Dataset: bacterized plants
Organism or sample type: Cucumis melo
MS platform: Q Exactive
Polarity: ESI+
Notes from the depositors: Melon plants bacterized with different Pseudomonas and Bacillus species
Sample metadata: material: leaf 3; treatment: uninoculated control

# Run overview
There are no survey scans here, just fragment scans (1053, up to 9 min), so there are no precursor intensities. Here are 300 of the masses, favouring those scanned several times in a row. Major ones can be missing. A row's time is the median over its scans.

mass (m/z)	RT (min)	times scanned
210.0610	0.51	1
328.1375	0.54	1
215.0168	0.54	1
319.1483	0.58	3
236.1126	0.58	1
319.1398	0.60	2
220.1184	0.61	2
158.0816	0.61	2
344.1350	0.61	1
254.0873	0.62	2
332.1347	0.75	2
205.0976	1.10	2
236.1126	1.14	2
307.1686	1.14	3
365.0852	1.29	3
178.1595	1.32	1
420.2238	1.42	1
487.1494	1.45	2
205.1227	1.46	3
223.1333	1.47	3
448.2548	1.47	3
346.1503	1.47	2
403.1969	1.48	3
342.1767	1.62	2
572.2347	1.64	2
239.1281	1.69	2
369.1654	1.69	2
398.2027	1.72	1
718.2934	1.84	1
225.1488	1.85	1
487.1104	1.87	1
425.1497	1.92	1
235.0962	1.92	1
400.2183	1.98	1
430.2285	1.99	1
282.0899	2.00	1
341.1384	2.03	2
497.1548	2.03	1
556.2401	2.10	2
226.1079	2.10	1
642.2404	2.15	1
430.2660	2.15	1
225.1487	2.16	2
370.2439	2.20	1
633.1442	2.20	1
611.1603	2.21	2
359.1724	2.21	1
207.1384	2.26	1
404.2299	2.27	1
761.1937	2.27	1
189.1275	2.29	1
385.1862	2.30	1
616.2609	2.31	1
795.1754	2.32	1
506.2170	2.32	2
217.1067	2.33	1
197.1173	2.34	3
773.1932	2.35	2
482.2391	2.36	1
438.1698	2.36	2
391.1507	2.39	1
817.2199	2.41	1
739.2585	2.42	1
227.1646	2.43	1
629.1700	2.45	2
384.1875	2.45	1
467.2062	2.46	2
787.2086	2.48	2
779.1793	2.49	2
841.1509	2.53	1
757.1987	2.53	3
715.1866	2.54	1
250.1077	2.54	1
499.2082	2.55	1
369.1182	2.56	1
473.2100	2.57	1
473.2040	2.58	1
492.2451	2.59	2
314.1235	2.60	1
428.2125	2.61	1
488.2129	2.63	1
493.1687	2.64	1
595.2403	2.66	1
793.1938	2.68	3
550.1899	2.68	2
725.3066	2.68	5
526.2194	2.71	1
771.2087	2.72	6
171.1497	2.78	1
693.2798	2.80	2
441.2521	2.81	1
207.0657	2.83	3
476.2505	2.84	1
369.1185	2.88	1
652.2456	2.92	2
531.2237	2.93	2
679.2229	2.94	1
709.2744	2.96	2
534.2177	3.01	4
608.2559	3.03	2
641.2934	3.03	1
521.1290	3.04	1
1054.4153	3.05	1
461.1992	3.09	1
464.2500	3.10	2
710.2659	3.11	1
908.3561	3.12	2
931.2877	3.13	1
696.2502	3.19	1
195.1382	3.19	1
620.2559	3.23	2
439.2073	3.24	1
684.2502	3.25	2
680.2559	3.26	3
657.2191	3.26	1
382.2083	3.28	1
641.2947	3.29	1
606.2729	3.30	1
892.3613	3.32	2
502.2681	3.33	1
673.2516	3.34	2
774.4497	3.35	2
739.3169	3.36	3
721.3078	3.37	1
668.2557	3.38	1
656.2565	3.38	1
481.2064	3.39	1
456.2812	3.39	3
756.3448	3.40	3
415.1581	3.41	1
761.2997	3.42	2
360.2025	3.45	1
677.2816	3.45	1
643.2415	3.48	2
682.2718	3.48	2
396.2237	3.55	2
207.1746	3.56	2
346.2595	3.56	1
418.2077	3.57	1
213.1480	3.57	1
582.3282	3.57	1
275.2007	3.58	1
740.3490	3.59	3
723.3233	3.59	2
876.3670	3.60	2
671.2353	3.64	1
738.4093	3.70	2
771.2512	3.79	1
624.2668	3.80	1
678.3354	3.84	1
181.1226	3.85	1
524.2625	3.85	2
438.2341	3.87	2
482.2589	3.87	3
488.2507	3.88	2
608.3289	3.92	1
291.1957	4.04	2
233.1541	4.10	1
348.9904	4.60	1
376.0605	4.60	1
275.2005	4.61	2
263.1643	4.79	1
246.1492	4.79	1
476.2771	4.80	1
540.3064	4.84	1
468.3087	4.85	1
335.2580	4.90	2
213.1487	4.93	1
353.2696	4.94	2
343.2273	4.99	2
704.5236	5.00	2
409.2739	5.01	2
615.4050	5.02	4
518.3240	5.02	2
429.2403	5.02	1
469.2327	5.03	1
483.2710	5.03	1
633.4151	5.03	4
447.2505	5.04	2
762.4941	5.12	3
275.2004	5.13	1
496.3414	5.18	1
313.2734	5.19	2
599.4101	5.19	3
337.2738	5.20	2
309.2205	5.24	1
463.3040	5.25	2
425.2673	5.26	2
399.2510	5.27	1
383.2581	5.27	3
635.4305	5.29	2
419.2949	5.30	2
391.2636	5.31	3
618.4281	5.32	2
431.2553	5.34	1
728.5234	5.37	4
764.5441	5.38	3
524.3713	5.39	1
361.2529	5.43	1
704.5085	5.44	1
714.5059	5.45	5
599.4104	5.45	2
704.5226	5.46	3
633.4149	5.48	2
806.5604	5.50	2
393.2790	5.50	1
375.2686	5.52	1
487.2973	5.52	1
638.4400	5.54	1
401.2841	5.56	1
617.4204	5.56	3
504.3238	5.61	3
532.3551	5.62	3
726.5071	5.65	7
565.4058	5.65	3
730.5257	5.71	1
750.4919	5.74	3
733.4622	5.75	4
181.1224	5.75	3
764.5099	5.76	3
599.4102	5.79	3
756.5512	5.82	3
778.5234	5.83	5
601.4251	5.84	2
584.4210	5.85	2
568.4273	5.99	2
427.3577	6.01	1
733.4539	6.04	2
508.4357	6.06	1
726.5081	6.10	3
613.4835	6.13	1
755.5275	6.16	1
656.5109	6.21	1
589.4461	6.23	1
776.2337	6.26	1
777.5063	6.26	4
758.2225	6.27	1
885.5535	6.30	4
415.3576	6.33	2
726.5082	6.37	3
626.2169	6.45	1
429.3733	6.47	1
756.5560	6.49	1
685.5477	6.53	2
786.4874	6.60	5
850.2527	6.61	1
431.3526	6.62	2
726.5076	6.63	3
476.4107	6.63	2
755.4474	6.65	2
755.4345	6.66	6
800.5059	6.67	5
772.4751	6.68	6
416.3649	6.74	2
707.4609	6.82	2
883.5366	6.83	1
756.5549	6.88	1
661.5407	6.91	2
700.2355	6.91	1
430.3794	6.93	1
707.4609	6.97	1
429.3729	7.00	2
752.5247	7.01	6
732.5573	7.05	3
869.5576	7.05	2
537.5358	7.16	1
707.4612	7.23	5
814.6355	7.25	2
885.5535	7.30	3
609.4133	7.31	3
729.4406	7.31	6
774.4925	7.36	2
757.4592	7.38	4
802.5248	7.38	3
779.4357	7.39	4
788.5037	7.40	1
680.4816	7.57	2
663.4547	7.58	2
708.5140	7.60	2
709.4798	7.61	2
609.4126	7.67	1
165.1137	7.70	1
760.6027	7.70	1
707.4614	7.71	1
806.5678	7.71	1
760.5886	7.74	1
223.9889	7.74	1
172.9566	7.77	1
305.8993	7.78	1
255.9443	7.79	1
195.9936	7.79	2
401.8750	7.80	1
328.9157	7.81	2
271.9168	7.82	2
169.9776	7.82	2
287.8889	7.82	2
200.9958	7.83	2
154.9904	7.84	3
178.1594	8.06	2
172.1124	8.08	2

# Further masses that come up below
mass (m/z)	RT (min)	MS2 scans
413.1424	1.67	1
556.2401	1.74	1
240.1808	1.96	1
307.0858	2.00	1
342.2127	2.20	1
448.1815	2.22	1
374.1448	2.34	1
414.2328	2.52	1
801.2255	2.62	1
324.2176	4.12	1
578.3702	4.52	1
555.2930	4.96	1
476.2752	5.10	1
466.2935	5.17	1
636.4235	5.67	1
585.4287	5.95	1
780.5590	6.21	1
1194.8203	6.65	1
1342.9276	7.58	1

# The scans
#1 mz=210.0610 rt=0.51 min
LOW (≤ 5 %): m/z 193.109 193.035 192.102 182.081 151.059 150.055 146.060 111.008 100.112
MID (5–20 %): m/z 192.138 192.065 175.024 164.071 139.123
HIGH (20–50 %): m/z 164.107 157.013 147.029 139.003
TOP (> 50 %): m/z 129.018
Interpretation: C6H8O7, seen as [M+NH4]+. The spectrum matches Citric acid, O=C(O)CC(O)(CC(=O)O)C(=O)O (MSI level 2). (Carboxylic acids and derivatives).
Peaks: 111.008: C5H3O3+; 129.018: C5H5O4+; 147.029: C5H7O5+ (loss of CH5NO2); 157.013: C6H5O5+ (loss of 2 H2O + NH3); 175.024: C6H7O6+ (loss of H2O + NH3); 193.035: C6H9O7+ (loss of NH3)

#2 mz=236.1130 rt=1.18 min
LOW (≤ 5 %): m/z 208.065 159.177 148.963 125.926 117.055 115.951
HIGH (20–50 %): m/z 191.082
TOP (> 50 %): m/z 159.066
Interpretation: [M+NH4]+ of C9H14O6: triacetin, CC(=O)OCC(COC(C)=O)OC(C)=O. Estimated probability 0.90.
Structure candidates for C9H14O6 [M+NH4]+, most likely first: 90% triacetin, CC(=O)OCC(COC(C)=O)OC(C)=O; 10% other
Peaks: 159.066: C7H11O4+ (loss of C2H7NO2)

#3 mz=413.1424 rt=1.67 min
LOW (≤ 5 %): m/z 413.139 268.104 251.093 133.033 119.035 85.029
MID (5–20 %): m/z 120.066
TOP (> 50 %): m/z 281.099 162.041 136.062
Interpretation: [M+H]+ of C15H20N6O8, probably N6-Threonylcarbamoyladenosine, CC(O)C(NC(=O)Nc1ncnc2c1ncn2C1OC(CO)C(O)C1O)C(=O)O. Estimated probability 0.76. Likely class: Purine nucleosides.
Structure candidates for C15H20N6O8 [M+H]+, most likely first: 76% N6-Threonylcarbamoyladenosine, CC(O)C(NC(=O)Nc1ncnc2c1ncn2C1OC(CO)C(O)C1O)C(=O)O; 24% other
Peaks: 120.066: C4H10NO3+; 136.062: C5H6N5+ protonated adenine; 162.041: C6H4N5O+; 251.093: C14H11N4O+; 281.099: C10H13N6O4+; 413.139: C15H21N6O8+ precursor

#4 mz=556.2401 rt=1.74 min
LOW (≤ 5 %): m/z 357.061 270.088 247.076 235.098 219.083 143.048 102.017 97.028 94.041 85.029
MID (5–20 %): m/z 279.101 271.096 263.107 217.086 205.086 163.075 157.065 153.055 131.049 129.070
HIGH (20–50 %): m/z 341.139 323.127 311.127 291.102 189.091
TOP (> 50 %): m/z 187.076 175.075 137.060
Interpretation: [M+NH4]+ of C26H34O12; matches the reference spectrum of COc1cc(C(O)C2COC(c3ccc(OC4OC(CO)C(O)C(O)C4O)c(OC)c3)C2CO)ccc1O. Stereochemistry is not determined. Class: Lignans, neolignans and related compounds / Lignan glycosides.
Peaks: 137.060: C8H9O2+; 153.055: C8H9O3+; 157.065: C11H9O+; 163.075: C10H11O2+; 175.075: C11H11O2+; 187.076: C12H11O2+; 189.091: C12H13O2+; 205.086: C12H13O3+; 217.086: C13H13O3+; 271.096: C16H15O4+; 279.101: C18H15O3+; 291.102: C19H15O3+

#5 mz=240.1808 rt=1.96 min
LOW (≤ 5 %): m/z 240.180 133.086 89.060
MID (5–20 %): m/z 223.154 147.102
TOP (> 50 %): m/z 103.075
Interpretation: [M+NH4]+ of C10H22O5: Tetraglyme, COCCOCCOCCOCCOC. Estimated probability 0.97. Likely class: Organooxygen compounds.
Structure candidates for C10H22O5 [M+NH4]+, most likely first: 97% Tetraglyme, COCCOCCOCCOCCOC; 3% other
Peaks: 103.075: C5H11O2+; 147.102: C7H15O3+; 223.154: C10H23O5+ (loss of NH3); 240.180: C10H26NO5+ precursor

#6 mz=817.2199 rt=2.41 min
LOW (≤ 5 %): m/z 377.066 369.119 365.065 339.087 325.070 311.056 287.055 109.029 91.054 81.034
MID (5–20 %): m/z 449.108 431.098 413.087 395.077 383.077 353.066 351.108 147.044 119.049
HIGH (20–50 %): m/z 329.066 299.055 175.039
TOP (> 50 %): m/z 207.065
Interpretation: [M+H]+ of C38H40O20; a weak lead is 7-O-(6-sinapoylglucosyl)isoorientin, COc1cc(C=CC(=O)OCC2OC(Oc3cc4oc(-c5ccc(O)c(O)c5)cc(=O)c4c(O)c3C3OC(CO)C(O)C(O)C3O)C(O)C(O)C2O)cc(OC)c1O or something close to it. Estimated probability 0.53. Likely class: Flavonoids.
Structure candidates for C38H40O20 [M+H]+, most likely first: 27% 7-O-(6-sinapoylglucosyl)isoorientin, COc1cc(C=CC(=O)OCC2OC(Oc3cc4oc(-c5ccc(O)c(O)c5)cc(=O)c4c(O)c3C3OC(CO)C(O)C(O)C3O)C(O)C(O)C2O)cc(OC)c1O; 73% other
Peaks: 119.049: C8H7O+; 147.044: C9H7O2+; 175.039: C10H7O3+; 207.065: C11H11O4+; 299.055: C16H11O6+; 329.066: C17H13O7+; 351.108: C17H19O8+; 353.066: C19H13O7+; 383.077: C20H15O8+; 395.077: C21H15O8+; 413.087: C21H17O9+; 431.098: C21H19O10+; 449.108: C21H21O11+

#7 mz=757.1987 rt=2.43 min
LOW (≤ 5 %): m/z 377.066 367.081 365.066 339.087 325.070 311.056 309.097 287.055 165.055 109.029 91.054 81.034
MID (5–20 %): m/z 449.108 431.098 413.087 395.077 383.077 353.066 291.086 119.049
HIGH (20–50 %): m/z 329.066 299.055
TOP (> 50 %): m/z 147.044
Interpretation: [M+H]+ of C36H36O18. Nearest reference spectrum Isoorientin-2''-O-(6'''-(E)-P-coumaroyl)-glucoside, O=C(C=Cc1ccc(O)cc1)OCC1OC(OC2C(c3c(O)cc4oc(-c5ccc(O)c(O)c5)cc(=O)c4c3O)OC(CO)C(O)C2O)C(O)C(O)C1O; the fit is partial, so an isomer is as likely. Compound class: Phenylpropanoids and polyketides / Flavonoids.
Peaks: 147.044: C9H7O2+; 165.055: C9H9O3+; 287.055: C15H11O6+; 291.086: C15H15O6+; 299.055: C16H11O6+; 309.097: C15H17O7+; 329.066: C17H13O7+; 353.066: C19H13O7+; 367.081: C20H15O7+; 377.066: C21H13O7+; 383.077: C20H15O8+; 413.087: C21H17O9+; 449.108: C21H21O11+

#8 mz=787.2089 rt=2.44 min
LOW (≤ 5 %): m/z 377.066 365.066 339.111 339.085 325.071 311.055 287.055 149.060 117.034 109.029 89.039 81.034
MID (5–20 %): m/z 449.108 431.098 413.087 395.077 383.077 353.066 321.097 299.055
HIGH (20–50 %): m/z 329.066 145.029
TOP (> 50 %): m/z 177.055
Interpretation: [M+H]+ of C37H38O19: COc1cc(C=CC(=O)OCC2OC(OC3C(c4c(O)cc5oc(-c6ccc(O)c(O)c6)cc(=O)c5c4O)OC(CO)C(O)C3O)C(O)C(O)C2O)ccc1O, or an isomer much like it. Estimated probability 0.99. Likely class: Flavonoids.
Structure candidates for C37H38O19 [M+H]+, most likely first: 19% COc1cc(C=CC(=O)OCC2OC(OC3C(c4c(O)cc5oc(-c6ccc(O)c(O)c6)cc(=O)c5c4O)OC(CO)C(O)C3O)C(O)C(O)C2O)ccc1O; 8% 7-O-(6-feruoylglucosyl)isoorientin, COc1cc(C=CC(=O)OCC2OC(Oc3cc4oc(-c5ccc(O)c(O)c5)cc(=O)c4c(O)c3C3OC(CO)C(O)C(O)C3O)C(O)C(O)C2O)ccc1O; 73% other
Peaks: 145.029: C9H5O2+; 177.055: C10H9O3+; 299.055: C16H11O6+; 321.097: C16H17O7+; 329.066: C17H13O7+; 353.066: C19H13O7+; 383.077: C20H15O8+; 395.077: C21H15O8+; 413.087: C21H17O9+; 431.098: C21H19O10+; 449.108: C21H21O11+

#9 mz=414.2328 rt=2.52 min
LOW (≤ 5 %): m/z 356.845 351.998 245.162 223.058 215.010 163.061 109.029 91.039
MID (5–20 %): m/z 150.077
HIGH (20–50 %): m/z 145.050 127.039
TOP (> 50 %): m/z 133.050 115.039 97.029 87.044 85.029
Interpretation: [M+NH4]+ of C17H32O10; a weak lead is hexyl 6-O-pentopyranosylhexopyranoside, CCCCCCOC1OC(COC2OCC(O)C(O)C2O)C(O)C(O)C1O or something close to it. Estimated probability 0.53. Likely class: Fatty Acyls.
Structure candidates for C17H32O10 [M+NH4]+, most likely first: 42% hexyl 6-O-pentopyranosylhexopyranoside, CCCCCCOC1OC(COC2OCC(O)C(O)C2O)C(O)C(O)C1O; 9% 1-Hexanol arabinosylglucoside, CCCCCCOC1OC(COC2OC(CO)C(O)C2O)C(O)C(O)C1O; 49% other
Peaks: 85.029: C4H5O2+; 87.044: C4H7O2+; 97.029: C5H5O2+; 115.039: C5H7O3+; 127.039: C6H7O3+; 133.050: C5H9O4+; 145.050: C6H9O4+; 150.077: C5H12NO4+; 163.061: C6H11O5+

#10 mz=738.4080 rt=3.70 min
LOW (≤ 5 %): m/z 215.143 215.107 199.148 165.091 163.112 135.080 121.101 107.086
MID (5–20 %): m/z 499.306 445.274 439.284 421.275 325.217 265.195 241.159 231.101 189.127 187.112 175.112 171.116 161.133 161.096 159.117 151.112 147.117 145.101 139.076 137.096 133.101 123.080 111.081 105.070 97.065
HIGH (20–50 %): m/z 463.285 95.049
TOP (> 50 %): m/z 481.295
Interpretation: Formula C38H56O13, ion [M+NH4]+. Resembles Cucurbitacin B 2-O-beta-D-glucoside (CC12C(=O)CC3(C)C(C(C)(O)C(=O)C=CC(C)(C)OC(C)=O)C(O)CC3(C)C1CC=C1C2CC(OC2OC(CO)C(O)C(O)C2O)C(=O)C1(C)C) but not peak for peak; possibly an isomer. Compound class: Steroids and steroid derivatives.
Peaks: 95.049: C6H7O+; 97.065: C6H9O+; 107.086: C8H11+; 111.081: C7H11O+; 121.101: C9H13+; 123.080: C8H11O+; 133.101: C10H13+; 135.080: C9H11O+; 137.096: C9H13O+; 139.076: C8H11O2+; 145.101: C11H13+; 147.117: C11H15+; 151.112: C10H15O+; 159.117: C12H15+; 161.096: C11H13O+; 161.133: C12H17+; 163.112: C11H15O+; 165.091: C10H13O2+; 171.116: C13H15+; 175.112: C12H15O+; 187.112: C13H15O+; 189.127: C13H17O+; 199.148: C15H19+; 215.143: C15H19O+; 231.101: C14H15O3+; 241.159: C17H21O+; 265.195: C20H25+; 325.217: C22H29O2+; 421.275: C28H37O3+; 481.295: C30H41O5+

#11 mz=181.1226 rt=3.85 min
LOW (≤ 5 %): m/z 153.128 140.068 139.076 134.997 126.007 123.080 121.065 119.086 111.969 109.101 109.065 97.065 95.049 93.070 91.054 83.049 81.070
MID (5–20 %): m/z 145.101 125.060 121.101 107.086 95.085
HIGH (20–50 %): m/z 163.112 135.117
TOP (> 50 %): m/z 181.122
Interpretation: [M+H]+ of Dihydroactinidiolide (C11H16O2); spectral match. CC1(C)CCCC2(C)OC(=O)C=C12. (Benzofurans).
Peaks: 81.070: C6H9+; 93.070: C7H9+ (loss of C4H8O2); 95.085: C7H11+ (loss of C4H6O2); 107.086: C8H11+ (loss of C3H6O2); 109.101: C8H13+ (loss of C3H4O2); 119.086: C9H11+ (loss of C2H6O2); 121.101: C9H13+ (loss of C2H4O2); 123.080: C8H11O+ (loss of C3H6O); 125.060: C7H9O2+ (loss of C4H8); 135.117: C10H15+ (loss of CH2O2); 139.076: C8H11O2+ (loss of C3H6); 145.101: C11H13+ (loss of 2 H2O); 153.128: C10H17O+ (loss of CO); 163.112: C11H15O+ (loss of H2O); 181.122: C11H17O2+ precursor

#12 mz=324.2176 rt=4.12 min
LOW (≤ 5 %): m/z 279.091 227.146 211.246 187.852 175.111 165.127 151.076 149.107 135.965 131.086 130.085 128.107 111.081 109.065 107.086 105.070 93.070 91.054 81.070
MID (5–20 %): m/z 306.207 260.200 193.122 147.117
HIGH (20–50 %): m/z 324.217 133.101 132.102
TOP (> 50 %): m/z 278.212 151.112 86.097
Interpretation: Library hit: JA-L-Ile; C18H29NO4; [M+H]+; O=C1CCC(CC(=O)NC(C(=O)O)C(C)CC)C1CC=CCC. Stereochemistry is not determined. Compound class: Organic acids and derivatives > Carboxylic acids and derivatives.
Peaks: 81.070: C6H9+; 86.097: C5H12N+; 91.054: C7H7+; 93.070: C7H9+; 105.070: C8H9+; 107.086: C8H11+; 109.065: C7H9O+; 128.107: C7H14NO+; 131.086: C10H11+; 132.102: C6H14NO2+; 133.101: C10H13+; 147.117: C11H15+; 151.076: C9H11O2+; 151.112: C10H15O+; 165.127: C11H17O+; 175.111: C12H15O+; 193.122: C12H17O2+; 260.200: C17H26NO+ (loss of CH2O2 + H2O); 278.212: C17H28NO2+ (loss of CH2O2); 306.207: C18H28NO3+ (loss of H2O); 324.217: C18H30NO4+ precursor

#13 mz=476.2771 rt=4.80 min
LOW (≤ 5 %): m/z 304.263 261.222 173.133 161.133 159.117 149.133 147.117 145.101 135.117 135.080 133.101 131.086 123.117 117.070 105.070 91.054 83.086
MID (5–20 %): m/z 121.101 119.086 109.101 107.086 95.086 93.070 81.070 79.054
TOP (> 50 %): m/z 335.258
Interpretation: [M+H]+ of LPE 18:3, C23H42NO7P (rule-based lipid annotation).
Peaks: 79.054: C6H7+; 81.070: C6H9+; 93.070: C7H9+; 95.086: C7H11+; 107.086: C8H11+; 109.101: C8H13+; 119.086: C9H11+; 121.101: C9H13+; 335.258: C21H35O3+

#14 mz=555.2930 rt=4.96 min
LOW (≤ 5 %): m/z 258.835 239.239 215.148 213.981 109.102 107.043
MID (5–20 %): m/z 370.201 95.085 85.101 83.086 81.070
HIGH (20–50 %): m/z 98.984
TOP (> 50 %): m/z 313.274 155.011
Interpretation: Likely the lipid LPI 16:0 (C25H49O12P, [M+H-H2O]+). Estimated probability 0.80.
Peaks: 81.070: C6H9+; 83.086: C6H11+; 85.101: C6H13+; 95.085: C7H11+; 98.984: H4O4P+; 109.102: C8H13+; 155.011: C3H8O5P+; 313.274: C19H37O3+

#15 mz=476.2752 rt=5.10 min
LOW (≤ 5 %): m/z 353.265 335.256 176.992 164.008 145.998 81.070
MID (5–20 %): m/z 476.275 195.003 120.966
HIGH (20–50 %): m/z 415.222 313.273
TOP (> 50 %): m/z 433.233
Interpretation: LPE 16:0, C21H44NO7P, [M+Na]+ (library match). Belongs to lysophosphatidylethanolamine.
Peaks: 145.998: C2H6NNaO3P+; 164.008: C2H8NNaO4P+; 176.992: C3H7NaO5P+; 195.003: C3H9NaO6P+; 313.273: C19H37O3+; 335.256: C19H36NaO3+; 353.265: C19H38NaO4+; 415.222: C19H37NaO6P+ (loss of C2H7NO); 433.233: C19H39NaO7P+ (loss of C2H5N); 476.275: C21H44NNaO7P+ precursor

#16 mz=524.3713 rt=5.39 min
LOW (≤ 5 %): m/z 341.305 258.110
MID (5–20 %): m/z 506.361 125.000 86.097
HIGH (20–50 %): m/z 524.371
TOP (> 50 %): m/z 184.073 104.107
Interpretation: LPC 18:0, C26H54NO7P, [M+H]+; lysophosphatidylcholine by its class-specific fragments. The spectrum gives chain length, not branching or attachment site.
Peaks: 86.097: C5H12N+; 104.107: C5H14NO+; 125.000: C2H6O4P+; 184.073: C5H15NO4P+; 506.361: C26H53NO6P+ (loss of H2O); 524.371: C26H55NO7P+ precursor

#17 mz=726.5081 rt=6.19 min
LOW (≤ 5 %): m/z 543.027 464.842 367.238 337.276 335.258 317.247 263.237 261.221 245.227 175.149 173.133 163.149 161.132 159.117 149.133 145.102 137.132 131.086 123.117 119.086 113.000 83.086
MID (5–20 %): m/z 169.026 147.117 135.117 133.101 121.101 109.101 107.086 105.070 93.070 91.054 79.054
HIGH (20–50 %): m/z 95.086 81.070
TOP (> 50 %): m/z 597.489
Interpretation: [M+NH4]+ of C40H69O8P; a weak lead is CCC=CCC=CCC=CCCCCCCCC(=O)OC(COC(=O)CCCCCCCC=CCC=CCCCCC)COP(=O)(O)OC or something close to it. Estimated probability 0.66. Likely class: Glycerophospholipids.
Peaks: 79.054: C6H7+; 81.070: C6H9+; 91.054: C7H7+; 93.070: C7H9+; 95.086: C7H11+; 105.070: C8H9+; 107.086: C8H11+; 109.101: C8H13+; 119.086: C9H11+; 121.101: C9H13+; 123.117: C9H15+; 131.086: C10H11+; 133.101: C10H13+; 135.117: C10H15+; 147.117: C11H15+; 149.133: C11H17+; 169.026: C4H10O5P+

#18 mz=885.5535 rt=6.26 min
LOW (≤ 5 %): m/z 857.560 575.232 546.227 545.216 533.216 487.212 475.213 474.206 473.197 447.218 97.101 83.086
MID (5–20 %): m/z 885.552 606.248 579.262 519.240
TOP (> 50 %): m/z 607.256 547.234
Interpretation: [M+H]+ of C55H72N4O6; a weak lead is Pheophytin-b, C=Cc1c(C)c2cc3nc(c4c5[nH]c(cc6nc(cc1[nH]2)C(C=O)=C6CC)c(C)c5C(=O)C4C(=O)OC)C(CCC(=O)OCC=C(C)CCCC(C)CCCC(C)CCCC(C)C)C3C or something close to it. Estimated probability 0.67. Likely class: Tetrapyrroles and derivatives.
Peaks: 519.240: C32H31N4O3+; 547.234: C33H31N4O4+; 579.262: C34H35N4O5+; 606.248: C35H34N4O6+•; 607.256: C35H35N4O6+; 885.552: C55H73N4O6+ precursor

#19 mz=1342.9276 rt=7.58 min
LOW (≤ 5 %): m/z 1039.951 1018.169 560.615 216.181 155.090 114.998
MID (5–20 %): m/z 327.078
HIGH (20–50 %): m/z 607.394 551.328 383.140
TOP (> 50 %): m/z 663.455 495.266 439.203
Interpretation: [2M+NH4]+ of C42H63O4P; best candidate, uncertain: Tris(2,4-di-tert-butylphenyl)phosphate, CC(C)(C)c1ccc(OP(=O)(Oc2ccc(C(C)(C)C)cc2C(C)(C)C)Oc2ccc(C(C)(C)C)cc2C(C)(C)C)c(C(C)(C)C)c1. Another ion of the same compound would help confirm this. Estimated probability 0.63.

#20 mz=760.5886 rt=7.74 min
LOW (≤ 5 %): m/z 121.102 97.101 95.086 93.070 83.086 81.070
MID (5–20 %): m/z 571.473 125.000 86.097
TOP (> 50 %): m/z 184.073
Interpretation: PC 34:1, C42H82NO8P, [M+H]+; phosphatidylcholine by its class-specific fragments. Only the total of carbons and double bonds is known.
Peaks: 86.097: C5H12N+; 125.000: C2H6O4P+; 184.073: C5H15NO4P+

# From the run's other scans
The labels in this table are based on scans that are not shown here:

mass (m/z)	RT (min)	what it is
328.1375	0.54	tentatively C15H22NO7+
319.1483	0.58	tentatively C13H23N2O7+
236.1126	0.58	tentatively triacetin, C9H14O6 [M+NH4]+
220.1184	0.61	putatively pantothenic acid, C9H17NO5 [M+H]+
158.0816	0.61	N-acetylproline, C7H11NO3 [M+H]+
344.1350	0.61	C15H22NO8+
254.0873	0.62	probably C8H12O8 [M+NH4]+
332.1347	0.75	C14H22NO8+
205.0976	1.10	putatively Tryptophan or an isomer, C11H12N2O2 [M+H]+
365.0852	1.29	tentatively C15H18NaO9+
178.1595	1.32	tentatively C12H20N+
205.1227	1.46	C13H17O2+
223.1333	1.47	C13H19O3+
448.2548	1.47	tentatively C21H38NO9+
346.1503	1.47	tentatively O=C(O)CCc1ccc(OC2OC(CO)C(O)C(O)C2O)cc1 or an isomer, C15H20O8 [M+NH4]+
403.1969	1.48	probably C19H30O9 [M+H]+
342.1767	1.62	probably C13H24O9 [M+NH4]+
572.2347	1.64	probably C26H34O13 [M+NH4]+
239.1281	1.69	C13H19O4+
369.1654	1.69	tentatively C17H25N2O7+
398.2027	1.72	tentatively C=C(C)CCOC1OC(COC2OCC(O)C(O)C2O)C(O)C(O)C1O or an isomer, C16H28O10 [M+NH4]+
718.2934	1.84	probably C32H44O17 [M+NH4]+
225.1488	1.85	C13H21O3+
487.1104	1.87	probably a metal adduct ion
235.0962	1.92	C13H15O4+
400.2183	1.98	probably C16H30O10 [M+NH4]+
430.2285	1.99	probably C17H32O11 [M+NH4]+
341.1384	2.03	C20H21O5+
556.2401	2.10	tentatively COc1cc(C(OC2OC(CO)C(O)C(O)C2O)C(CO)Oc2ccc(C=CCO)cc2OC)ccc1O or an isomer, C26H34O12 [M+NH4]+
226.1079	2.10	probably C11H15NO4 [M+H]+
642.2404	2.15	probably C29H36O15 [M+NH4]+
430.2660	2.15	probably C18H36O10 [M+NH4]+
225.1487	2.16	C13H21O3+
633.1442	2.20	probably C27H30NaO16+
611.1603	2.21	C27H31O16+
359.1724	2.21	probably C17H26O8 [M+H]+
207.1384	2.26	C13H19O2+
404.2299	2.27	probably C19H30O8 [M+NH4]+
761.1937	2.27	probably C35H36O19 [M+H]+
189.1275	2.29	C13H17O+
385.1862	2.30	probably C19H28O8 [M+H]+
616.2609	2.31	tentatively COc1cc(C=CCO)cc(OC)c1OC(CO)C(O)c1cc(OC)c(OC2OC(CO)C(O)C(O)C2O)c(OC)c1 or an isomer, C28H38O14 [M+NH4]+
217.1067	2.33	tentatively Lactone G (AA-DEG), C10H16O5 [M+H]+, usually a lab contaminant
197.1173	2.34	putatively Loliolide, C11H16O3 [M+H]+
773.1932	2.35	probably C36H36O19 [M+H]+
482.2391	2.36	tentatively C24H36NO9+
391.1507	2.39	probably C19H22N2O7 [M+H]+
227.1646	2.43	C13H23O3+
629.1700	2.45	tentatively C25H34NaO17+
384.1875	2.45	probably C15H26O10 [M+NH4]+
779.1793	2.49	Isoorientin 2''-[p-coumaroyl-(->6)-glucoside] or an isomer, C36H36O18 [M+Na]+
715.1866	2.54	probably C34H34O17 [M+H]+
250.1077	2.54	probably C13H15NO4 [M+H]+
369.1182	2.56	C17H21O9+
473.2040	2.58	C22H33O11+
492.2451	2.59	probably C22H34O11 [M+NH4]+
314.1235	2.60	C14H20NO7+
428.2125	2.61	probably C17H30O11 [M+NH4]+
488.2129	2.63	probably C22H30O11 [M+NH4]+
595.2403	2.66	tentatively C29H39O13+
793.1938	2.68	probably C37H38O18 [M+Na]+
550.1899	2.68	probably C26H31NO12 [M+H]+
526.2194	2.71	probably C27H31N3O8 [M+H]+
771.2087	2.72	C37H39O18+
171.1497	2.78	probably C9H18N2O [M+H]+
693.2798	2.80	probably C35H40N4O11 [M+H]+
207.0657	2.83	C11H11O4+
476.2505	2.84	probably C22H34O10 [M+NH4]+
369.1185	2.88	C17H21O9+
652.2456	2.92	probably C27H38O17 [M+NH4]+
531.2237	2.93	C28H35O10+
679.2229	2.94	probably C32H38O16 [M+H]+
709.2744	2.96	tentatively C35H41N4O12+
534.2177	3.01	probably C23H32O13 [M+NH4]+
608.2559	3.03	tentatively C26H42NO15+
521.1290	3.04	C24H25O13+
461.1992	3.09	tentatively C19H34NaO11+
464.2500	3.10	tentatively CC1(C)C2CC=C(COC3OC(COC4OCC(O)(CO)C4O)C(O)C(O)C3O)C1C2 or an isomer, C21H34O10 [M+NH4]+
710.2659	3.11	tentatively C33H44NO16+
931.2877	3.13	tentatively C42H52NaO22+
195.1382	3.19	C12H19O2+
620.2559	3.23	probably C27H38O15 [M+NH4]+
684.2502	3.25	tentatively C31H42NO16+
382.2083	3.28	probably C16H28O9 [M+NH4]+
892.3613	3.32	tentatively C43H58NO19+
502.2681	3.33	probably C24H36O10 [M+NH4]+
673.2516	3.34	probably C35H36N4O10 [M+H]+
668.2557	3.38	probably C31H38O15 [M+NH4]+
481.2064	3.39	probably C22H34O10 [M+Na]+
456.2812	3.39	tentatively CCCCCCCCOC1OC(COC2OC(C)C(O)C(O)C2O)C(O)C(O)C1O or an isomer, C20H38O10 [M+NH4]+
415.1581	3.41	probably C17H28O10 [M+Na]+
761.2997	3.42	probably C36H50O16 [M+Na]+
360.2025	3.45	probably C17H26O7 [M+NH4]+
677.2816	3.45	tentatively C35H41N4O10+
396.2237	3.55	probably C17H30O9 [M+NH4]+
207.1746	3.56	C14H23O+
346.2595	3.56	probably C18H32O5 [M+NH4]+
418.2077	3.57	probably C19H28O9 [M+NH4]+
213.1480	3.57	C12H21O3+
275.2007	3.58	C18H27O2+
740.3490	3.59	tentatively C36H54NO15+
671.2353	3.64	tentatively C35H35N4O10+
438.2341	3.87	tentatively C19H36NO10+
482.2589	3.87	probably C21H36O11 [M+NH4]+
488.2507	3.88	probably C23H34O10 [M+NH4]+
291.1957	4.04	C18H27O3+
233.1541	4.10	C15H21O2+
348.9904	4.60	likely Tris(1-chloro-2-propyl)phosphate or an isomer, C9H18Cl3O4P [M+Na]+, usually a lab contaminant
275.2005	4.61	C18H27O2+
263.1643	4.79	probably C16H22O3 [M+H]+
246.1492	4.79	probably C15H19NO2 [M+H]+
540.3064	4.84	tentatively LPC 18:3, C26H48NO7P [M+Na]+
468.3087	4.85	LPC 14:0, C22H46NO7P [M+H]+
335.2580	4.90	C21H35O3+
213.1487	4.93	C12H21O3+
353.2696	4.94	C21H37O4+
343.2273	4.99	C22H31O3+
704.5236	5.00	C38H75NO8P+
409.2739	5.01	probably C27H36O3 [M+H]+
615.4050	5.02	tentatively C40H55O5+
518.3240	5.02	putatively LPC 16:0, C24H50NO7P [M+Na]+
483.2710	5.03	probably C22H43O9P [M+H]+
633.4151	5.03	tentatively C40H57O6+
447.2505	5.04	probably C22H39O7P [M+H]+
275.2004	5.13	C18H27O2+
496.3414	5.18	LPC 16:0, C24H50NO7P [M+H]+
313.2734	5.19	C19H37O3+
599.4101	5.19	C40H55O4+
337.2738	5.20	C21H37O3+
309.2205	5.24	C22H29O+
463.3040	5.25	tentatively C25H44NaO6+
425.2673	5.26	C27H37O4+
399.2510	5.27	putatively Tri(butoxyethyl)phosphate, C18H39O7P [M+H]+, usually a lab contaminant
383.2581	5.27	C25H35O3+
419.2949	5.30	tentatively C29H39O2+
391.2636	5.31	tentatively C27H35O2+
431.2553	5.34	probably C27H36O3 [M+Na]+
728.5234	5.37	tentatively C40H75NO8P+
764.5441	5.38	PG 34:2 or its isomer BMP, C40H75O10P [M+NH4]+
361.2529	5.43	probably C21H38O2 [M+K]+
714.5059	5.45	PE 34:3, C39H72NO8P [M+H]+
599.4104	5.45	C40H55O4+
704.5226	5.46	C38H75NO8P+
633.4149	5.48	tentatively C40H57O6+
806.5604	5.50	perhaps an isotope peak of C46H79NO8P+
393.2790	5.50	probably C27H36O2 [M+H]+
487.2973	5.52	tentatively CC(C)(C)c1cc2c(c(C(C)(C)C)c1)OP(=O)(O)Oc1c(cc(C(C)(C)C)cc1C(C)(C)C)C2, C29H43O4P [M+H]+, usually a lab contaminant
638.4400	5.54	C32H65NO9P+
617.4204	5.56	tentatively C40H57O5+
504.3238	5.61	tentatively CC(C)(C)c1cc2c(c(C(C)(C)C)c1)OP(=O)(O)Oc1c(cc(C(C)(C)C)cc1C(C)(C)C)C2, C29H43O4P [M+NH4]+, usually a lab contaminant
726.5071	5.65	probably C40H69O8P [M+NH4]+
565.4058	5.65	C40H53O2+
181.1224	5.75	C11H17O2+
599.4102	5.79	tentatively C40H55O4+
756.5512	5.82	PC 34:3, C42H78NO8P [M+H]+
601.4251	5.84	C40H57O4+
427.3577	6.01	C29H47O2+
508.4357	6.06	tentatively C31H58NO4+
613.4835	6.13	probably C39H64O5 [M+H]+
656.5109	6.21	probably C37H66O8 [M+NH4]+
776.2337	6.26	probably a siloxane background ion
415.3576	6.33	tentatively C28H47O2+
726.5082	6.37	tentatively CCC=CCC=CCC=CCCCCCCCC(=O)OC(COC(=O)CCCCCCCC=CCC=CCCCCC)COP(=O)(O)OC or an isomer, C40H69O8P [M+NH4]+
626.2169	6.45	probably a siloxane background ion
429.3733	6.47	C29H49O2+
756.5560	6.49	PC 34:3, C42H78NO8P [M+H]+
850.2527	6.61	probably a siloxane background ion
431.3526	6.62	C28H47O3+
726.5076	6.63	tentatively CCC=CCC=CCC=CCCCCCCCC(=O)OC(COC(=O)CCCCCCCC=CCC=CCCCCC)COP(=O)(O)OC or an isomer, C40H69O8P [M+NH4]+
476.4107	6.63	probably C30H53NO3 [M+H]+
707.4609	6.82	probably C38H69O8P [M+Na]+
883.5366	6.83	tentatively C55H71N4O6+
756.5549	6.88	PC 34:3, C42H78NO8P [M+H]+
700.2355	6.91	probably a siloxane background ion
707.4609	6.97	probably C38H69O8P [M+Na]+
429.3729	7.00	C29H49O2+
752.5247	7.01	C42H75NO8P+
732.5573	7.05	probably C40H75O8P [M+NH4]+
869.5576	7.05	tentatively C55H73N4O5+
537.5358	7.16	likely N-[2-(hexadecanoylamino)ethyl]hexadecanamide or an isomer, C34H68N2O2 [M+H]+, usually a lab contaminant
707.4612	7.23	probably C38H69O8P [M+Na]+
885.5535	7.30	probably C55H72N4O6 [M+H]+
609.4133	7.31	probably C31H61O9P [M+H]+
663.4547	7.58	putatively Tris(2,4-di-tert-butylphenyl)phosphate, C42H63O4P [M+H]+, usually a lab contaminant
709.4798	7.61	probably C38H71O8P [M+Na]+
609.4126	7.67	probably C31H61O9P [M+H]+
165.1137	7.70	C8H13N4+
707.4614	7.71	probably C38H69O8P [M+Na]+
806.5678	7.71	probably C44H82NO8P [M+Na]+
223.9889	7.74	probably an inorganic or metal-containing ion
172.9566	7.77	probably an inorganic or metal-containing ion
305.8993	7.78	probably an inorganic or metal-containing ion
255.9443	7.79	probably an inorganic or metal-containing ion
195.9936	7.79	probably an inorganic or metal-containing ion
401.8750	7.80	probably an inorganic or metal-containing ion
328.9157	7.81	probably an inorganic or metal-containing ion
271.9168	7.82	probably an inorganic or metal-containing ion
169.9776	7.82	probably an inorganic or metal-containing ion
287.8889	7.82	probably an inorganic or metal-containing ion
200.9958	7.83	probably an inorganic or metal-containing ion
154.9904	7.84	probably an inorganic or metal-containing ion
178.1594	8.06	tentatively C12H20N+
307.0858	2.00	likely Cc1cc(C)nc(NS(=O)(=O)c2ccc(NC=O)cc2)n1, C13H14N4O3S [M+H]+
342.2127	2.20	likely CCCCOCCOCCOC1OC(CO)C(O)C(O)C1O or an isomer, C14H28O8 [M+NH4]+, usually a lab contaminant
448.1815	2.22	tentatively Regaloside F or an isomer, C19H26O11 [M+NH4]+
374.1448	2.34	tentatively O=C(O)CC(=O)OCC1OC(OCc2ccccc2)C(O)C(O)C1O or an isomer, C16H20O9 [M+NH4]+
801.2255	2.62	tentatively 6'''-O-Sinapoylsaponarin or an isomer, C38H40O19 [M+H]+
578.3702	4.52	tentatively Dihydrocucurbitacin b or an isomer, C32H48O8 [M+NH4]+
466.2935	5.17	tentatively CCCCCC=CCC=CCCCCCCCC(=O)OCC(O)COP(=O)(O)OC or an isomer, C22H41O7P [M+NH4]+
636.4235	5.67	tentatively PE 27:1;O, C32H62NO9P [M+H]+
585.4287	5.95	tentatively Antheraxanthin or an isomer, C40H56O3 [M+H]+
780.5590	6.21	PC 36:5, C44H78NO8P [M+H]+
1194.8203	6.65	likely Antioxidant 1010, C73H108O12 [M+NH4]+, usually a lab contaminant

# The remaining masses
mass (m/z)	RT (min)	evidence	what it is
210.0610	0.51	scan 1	putatively Citric acid, C6H8O7 [M+NH4]+
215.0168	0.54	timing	probably [M+Na]+ of the molecule that gives 210.0610 (putatively Citric acid)
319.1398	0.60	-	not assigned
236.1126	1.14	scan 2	triacetin, C9H14O6 [M+NH4]+
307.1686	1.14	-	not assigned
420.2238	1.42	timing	probably [M+NH4]+ of the molecule that gives 403.1969 (C19H30O9)
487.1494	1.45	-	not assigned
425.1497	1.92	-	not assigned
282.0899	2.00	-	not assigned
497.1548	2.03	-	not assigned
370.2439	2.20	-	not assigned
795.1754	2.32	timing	probably [M+Na]+ of the molecule that gives 773.1932 (C36H36O19)
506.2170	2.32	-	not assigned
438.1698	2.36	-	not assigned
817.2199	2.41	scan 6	tentatively 7-O-(6-sinapoylglucosyl)isoorientin or an isomer, C38H40O20 [M+H]+
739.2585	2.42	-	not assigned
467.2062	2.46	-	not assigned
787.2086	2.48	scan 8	COc1cc(C=CC(=O)OCC2OC(OC3C(c4c(O)cc5oc(-c6ccc(O)c(O)c6)cc(=O)c5c4O)OC(CO)C(O)C3O)C(O)C(O)C2O)ccc1O or an isomer, C37H38O19 [M+H]+
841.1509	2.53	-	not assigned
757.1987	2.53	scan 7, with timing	tentatively Isoorientin-2''-O-(6'''-(E)-P-coumaroyl)-glucoside or an isomer, C36H36O18 [M+H]+, though it may just be [M+H]+ of the molecule that gives 779.1793 (C36H36O18)
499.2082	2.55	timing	probably [2M+H]+ of the molecule that gives 250.1077 (C13H15NO4)
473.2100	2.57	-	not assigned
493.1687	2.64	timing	probably [M+Na]+ of the molecule that gives 488.2129 (C22H30O11)
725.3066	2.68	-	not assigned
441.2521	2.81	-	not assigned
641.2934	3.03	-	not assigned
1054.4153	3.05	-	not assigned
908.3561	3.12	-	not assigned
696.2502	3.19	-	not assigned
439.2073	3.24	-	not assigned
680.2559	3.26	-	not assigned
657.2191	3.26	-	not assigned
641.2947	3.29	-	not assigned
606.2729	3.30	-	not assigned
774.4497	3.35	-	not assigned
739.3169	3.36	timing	probably [M+H]+ of the molecule that gives 761.2997 (C36H50O16)
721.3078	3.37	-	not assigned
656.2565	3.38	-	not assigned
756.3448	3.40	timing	probably [M+NH4]+ of the molecule that gives 761.2997 (C36H50O16)
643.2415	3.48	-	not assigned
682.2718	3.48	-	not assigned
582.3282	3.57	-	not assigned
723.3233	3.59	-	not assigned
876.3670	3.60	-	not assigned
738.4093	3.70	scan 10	tentatively Cucurbitacin B 2-O-beta-D-glucoside or an isomer, C38H56O13 [M+NH4]+
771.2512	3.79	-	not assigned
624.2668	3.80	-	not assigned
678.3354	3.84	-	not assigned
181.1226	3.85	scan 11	putatively Dihydroactinidiolide, C11H16O2 [M+H]+
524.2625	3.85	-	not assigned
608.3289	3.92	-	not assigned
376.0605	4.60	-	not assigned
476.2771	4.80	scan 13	LPE 18:3, C23H42NO7P [M+H]+
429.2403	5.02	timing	probably [M+H-H2O]+ of the molecule that gives 447.2505 (C22H39O7P)
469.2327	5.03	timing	probably [M+Na]+ of the molecule that gives 447.2505 (C22H39O7P)
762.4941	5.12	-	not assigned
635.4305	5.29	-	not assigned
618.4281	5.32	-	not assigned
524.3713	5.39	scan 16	LPC 18:0, C26H54NO7P [M+H]+
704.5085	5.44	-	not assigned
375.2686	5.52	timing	probably [M+H-H2O]+ of the molecule that gives 393.2790 (C27H36O2)
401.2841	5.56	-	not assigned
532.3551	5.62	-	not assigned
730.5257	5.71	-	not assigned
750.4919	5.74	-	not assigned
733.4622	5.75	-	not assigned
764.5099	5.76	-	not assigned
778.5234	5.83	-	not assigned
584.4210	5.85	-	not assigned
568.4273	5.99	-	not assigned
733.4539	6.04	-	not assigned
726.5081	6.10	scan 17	tentatively CCC=CCC=CCC=CCCCCCCCC(=O)OC(COC(=O)CCCCCCCC=CCC=CCCCCC)COP(=O)(O)OC or an isomer, C40H69O8P [M+NH4]+
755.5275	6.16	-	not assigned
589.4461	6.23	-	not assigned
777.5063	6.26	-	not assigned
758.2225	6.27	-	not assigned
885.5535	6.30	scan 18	tentatively Pheophytin-b or an isomer, C55H72N4O6 [M+H]+
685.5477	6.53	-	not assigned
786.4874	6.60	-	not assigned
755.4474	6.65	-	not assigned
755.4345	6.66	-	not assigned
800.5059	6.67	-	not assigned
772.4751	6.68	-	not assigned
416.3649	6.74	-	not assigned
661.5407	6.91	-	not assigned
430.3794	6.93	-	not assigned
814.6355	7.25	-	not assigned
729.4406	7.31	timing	probably [M+2Na-H]+ of the molecule that gives 707.4612 (C38H69O8P)
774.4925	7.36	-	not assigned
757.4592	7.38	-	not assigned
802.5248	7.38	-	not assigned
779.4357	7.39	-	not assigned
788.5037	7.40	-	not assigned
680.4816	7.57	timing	probably [M+NH4]+ of the molecule that gives 663.4547 (putatively Tris(2,4-di-tert-butylphenyl)phosphate), usually a lab contaminant
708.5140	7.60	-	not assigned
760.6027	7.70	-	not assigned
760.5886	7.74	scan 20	PC 34:1, C42H82NO8P [M+H]+
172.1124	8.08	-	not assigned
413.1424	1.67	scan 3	likely N6-Threonylcarbamoyladenosine, C15H20N6O8 [M+H]+
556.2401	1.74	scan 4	putatively COc1cc(C(O)C2COC(c3ccc(OC4OC(CO)C(O)C(O)C4O)c(OC)c3)C2CO)ccc1O or an isomer, C26H34O12 [M+NH4]+
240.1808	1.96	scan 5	Tetraglyme, C10H22O5 [M+NH4]+, usually a lab contaminant
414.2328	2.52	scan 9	tentatively hexyl 6-O-pentopyranosylhexopyranoside or an isomer, C17H32O10 [M+NH4]+
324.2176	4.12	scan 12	putatively JA-L-Ile or an isomer, C18H29NO4 [M+H]+
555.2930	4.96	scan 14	likely LPI 16:0, C25H49O12P [M+H-H2O]+
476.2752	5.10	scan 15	putatively LPE 16:0, C21H44NO7P [M+Na]+
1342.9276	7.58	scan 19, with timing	probably [2M+NH4]+ of the molecule that gives 663.4547 (putatively Tris(2,4-di-tert-butylphenyl)phosphate), usually a lab contaminant

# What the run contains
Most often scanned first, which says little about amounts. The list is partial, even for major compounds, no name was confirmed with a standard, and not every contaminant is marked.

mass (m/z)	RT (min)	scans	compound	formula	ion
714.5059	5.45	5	PE 34:3	C39H72NO8P	[M+H]+
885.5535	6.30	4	tentatively Pheophytin-b or an isomer	C55H72N4O6	[M+H]+
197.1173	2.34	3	putatively Loliolide	C11H16O3	[M+H]+
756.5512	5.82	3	PC 34:3	C42H78NO8P	[M+H]+
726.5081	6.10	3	tentatively CCC=CCC=CCC=CCCCCCCCC(=O)OC(COC(=O)CCCCCCCC=CCC=CCCCCC)COP(=O)(O)OC or an isomer	C40H69O8P	[M+NH4]+
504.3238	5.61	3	tentatively CC(C)(C)c1cc2c(c(C(C)(C)C)c1)OP(=O)(O)Oc1c(cc(C(C)(C)C)cc1C(C)(C)C)C2, usually a lab contaminant	C29H43O4P	[M+NH4]+
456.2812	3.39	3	tentatively CCCCCCCCOC1OC(COC2OC(C)C(O)C(O)C2O)C(O)C(O)C1O or an isomer	C20H38O10	[M+NH4]+
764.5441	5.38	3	PG 34:2 or its isomer BMP	C40H75O10P	[M+NH4]+
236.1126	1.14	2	triacetin	C9H14O6	[M+NH4]+
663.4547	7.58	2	putatively Tris(2,4-di-tert-butylphenyl)phosphate, usually a lab contaminant	C42H63O4P	[M+H]+
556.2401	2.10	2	tentatively COc1cc(C(OC2OC(CO)C(O)C(O)C2O)C(CO)Oc2ccc(C=CCO)cc2OC)ccc1O or an isomer	C26H34O12	[M+NH4]+
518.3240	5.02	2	putatively LPC 16:0	C24H50NO7P	[M+Na]+
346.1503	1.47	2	tentatively O=C(O)CCc1ccc(OC2OC(CO)C(O)C(O)C2O)cc1 or an isomer	C15H20O8	[M+NH4]+
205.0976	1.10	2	putatively Tryptophan or an isomer	C11H12N2O2	[M+H]+
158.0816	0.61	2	N-acetylproline	C7H11NO3	[M+H]+
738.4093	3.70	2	tentatively Cucurbitacin B 2-O-beta-D-glucoside or an isomer	C38H56O13	[M+NH4]+
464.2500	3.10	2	tentatively CC1(C)C2CC=C(COC3OC(COC4OCC(O)(CO)C4O)C(O)C(O)C3O)C1C2 or an isomer	C21H34O10	[M+NH4]+
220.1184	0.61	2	putatively pantothenic acid	C9H17NO5	[M+H]+
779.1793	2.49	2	Isoorientin 2''-[p-coumaroyl-(->6)-glucoside] or an isomer	C36H36O18	[M+Na]+
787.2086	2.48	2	COc1cc(C=CC(=O)OCC2OC(OC3C(c4c(O)cc5oc(-c6ccc(O)c(O)c6)cc(=O)c5c4O)OC(CO)C(O)C3O)C(O)C(O)C2O)ccc1O or an isomer	C37H38O19	[M+H]+
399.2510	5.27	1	putatively Tri(butoxyethyl)phosphate, usually a lab contaminant	C18H39O7P	[M+H]+
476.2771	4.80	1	LPE 18:3	C23H42NO7P	[M+H]+
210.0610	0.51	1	putatively Citric acid	C6H8O7	[M+NH4]+
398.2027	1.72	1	tentatively C=C(C)CCOC1OC(COC2OCC(O)C(O)C2O)C(O)C(O)C1O or an isomer	C16H28O10	[M+NH4]+
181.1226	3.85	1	putatively Dihydroactinidiolide	C11H16O2	[M+H]+
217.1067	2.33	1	tentatively Lactone G (AA-DEG), usually a lab contaminant	C10H16O5	[M+H]+
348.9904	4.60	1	likely Tris(1-chloro-2-propyl)phosphate or an isomer, usually a lab contaminant	C9H18Cl3O4P	[M+Na]+
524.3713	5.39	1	LPC 18:0	C26H54NO7P	[M+H]+
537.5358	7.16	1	likely N-[2-(hexadecanoylamino)ethyl]hexadecanamide or an isomer, usually a lab contaminant	C34H68N2O2	[M+H]+
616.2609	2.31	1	tentatively COc1cc(C=CCO)cc(OC)c1OC(CO)C(O)c1cc(OC)c(OC2OC(CO)C(O)C(O)C2O)c(OC)c1 or an isomer	C28H38O14	[M+NH4]+
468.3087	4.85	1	LPC 14:0	C22H46NO7P	[M+H]+
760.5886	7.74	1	PC 34:1	C42H82NO8P	[M+H]+
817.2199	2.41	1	tentatively 7-O-(6-sinapoylglucosyl)isoorientin or an isomer	C38H40O20	[M+H]+
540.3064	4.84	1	tentatively LPC 18:3	C26H48NO7P	[M+Na]+
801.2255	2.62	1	tentatively 6'''-O-Sinapoylsaponarin or an isomer	C38H40O19	[M+H]+
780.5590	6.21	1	PC 36:5	C44H78NO8P	[M+H]+
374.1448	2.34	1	tentatively O=C(O)CC(=O)OCC1OC(OCc2ccccc2)C(O)C(O)C1O or an isomer	C16H20O9	[M+NH4]+
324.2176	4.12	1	putatively JA-L-Ile or an isomer	C18H29NO4	[M+H]+
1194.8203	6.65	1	likely Antioxidant 1010, usually a lab contaminant	C73H108O12	[M+NH4]+
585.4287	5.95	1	tentatively Antheraxanthin or an isomer	C40H56O3	[M+H]+
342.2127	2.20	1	likely CCCCOCCOCCOC1OC(CO)C(O)C(O)C1O or an isomer, usually a lab contaminant	C14H28O8	[M+NH4]+
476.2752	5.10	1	putatively LPE 16:0	C21H44NO7P	[M+Na]+
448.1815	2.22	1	tentatively Regaloside F or an isomer	C19H26O11	[M+NH4]+
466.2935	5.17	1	tentatively CCCCCC=CCC=CCCCCCCCC(=O)OCC(O)COP(=O)(O)OC or an isomer	C22H41O7P	[M+NH4]+
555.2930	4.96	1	likely LPI 16:0	C25H49O12P	[M+H-H2O]+
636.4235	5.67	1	tentatively PE 27:1;O	C32H62NO9P	[M+H]+
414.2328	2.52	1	tentatively hexyl 6-O-pentopyranosylhexopyranoside or an isomer	C17H32O10	[M+NH4]+
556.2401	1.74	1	putatively COc1cc(C(O)C2COC(c3ccc(OC4OC(CO)C(O)C(O)C4O)c(OC)c3)C2CO)ccc1O or an isomer	C26H34O12	[M+NH4]+
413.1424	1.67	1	likely N6-Threonylcarbamoyladenosine	C15H20N6O8	[M+H]+
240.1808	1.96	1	Tetraglyme, usually a lab contaminant	C10H22O5	[M+NH4]+
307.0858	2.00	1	likely Cc1cc(C)nc(NS(=O)(=O)c2ccc(NC=O)cc2)n1	C13H14N4O3S	[M+H]+
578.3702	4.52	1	tentatively Dihydrocucurbitacin b or an isomer	C32H48O8	[M+NH4]+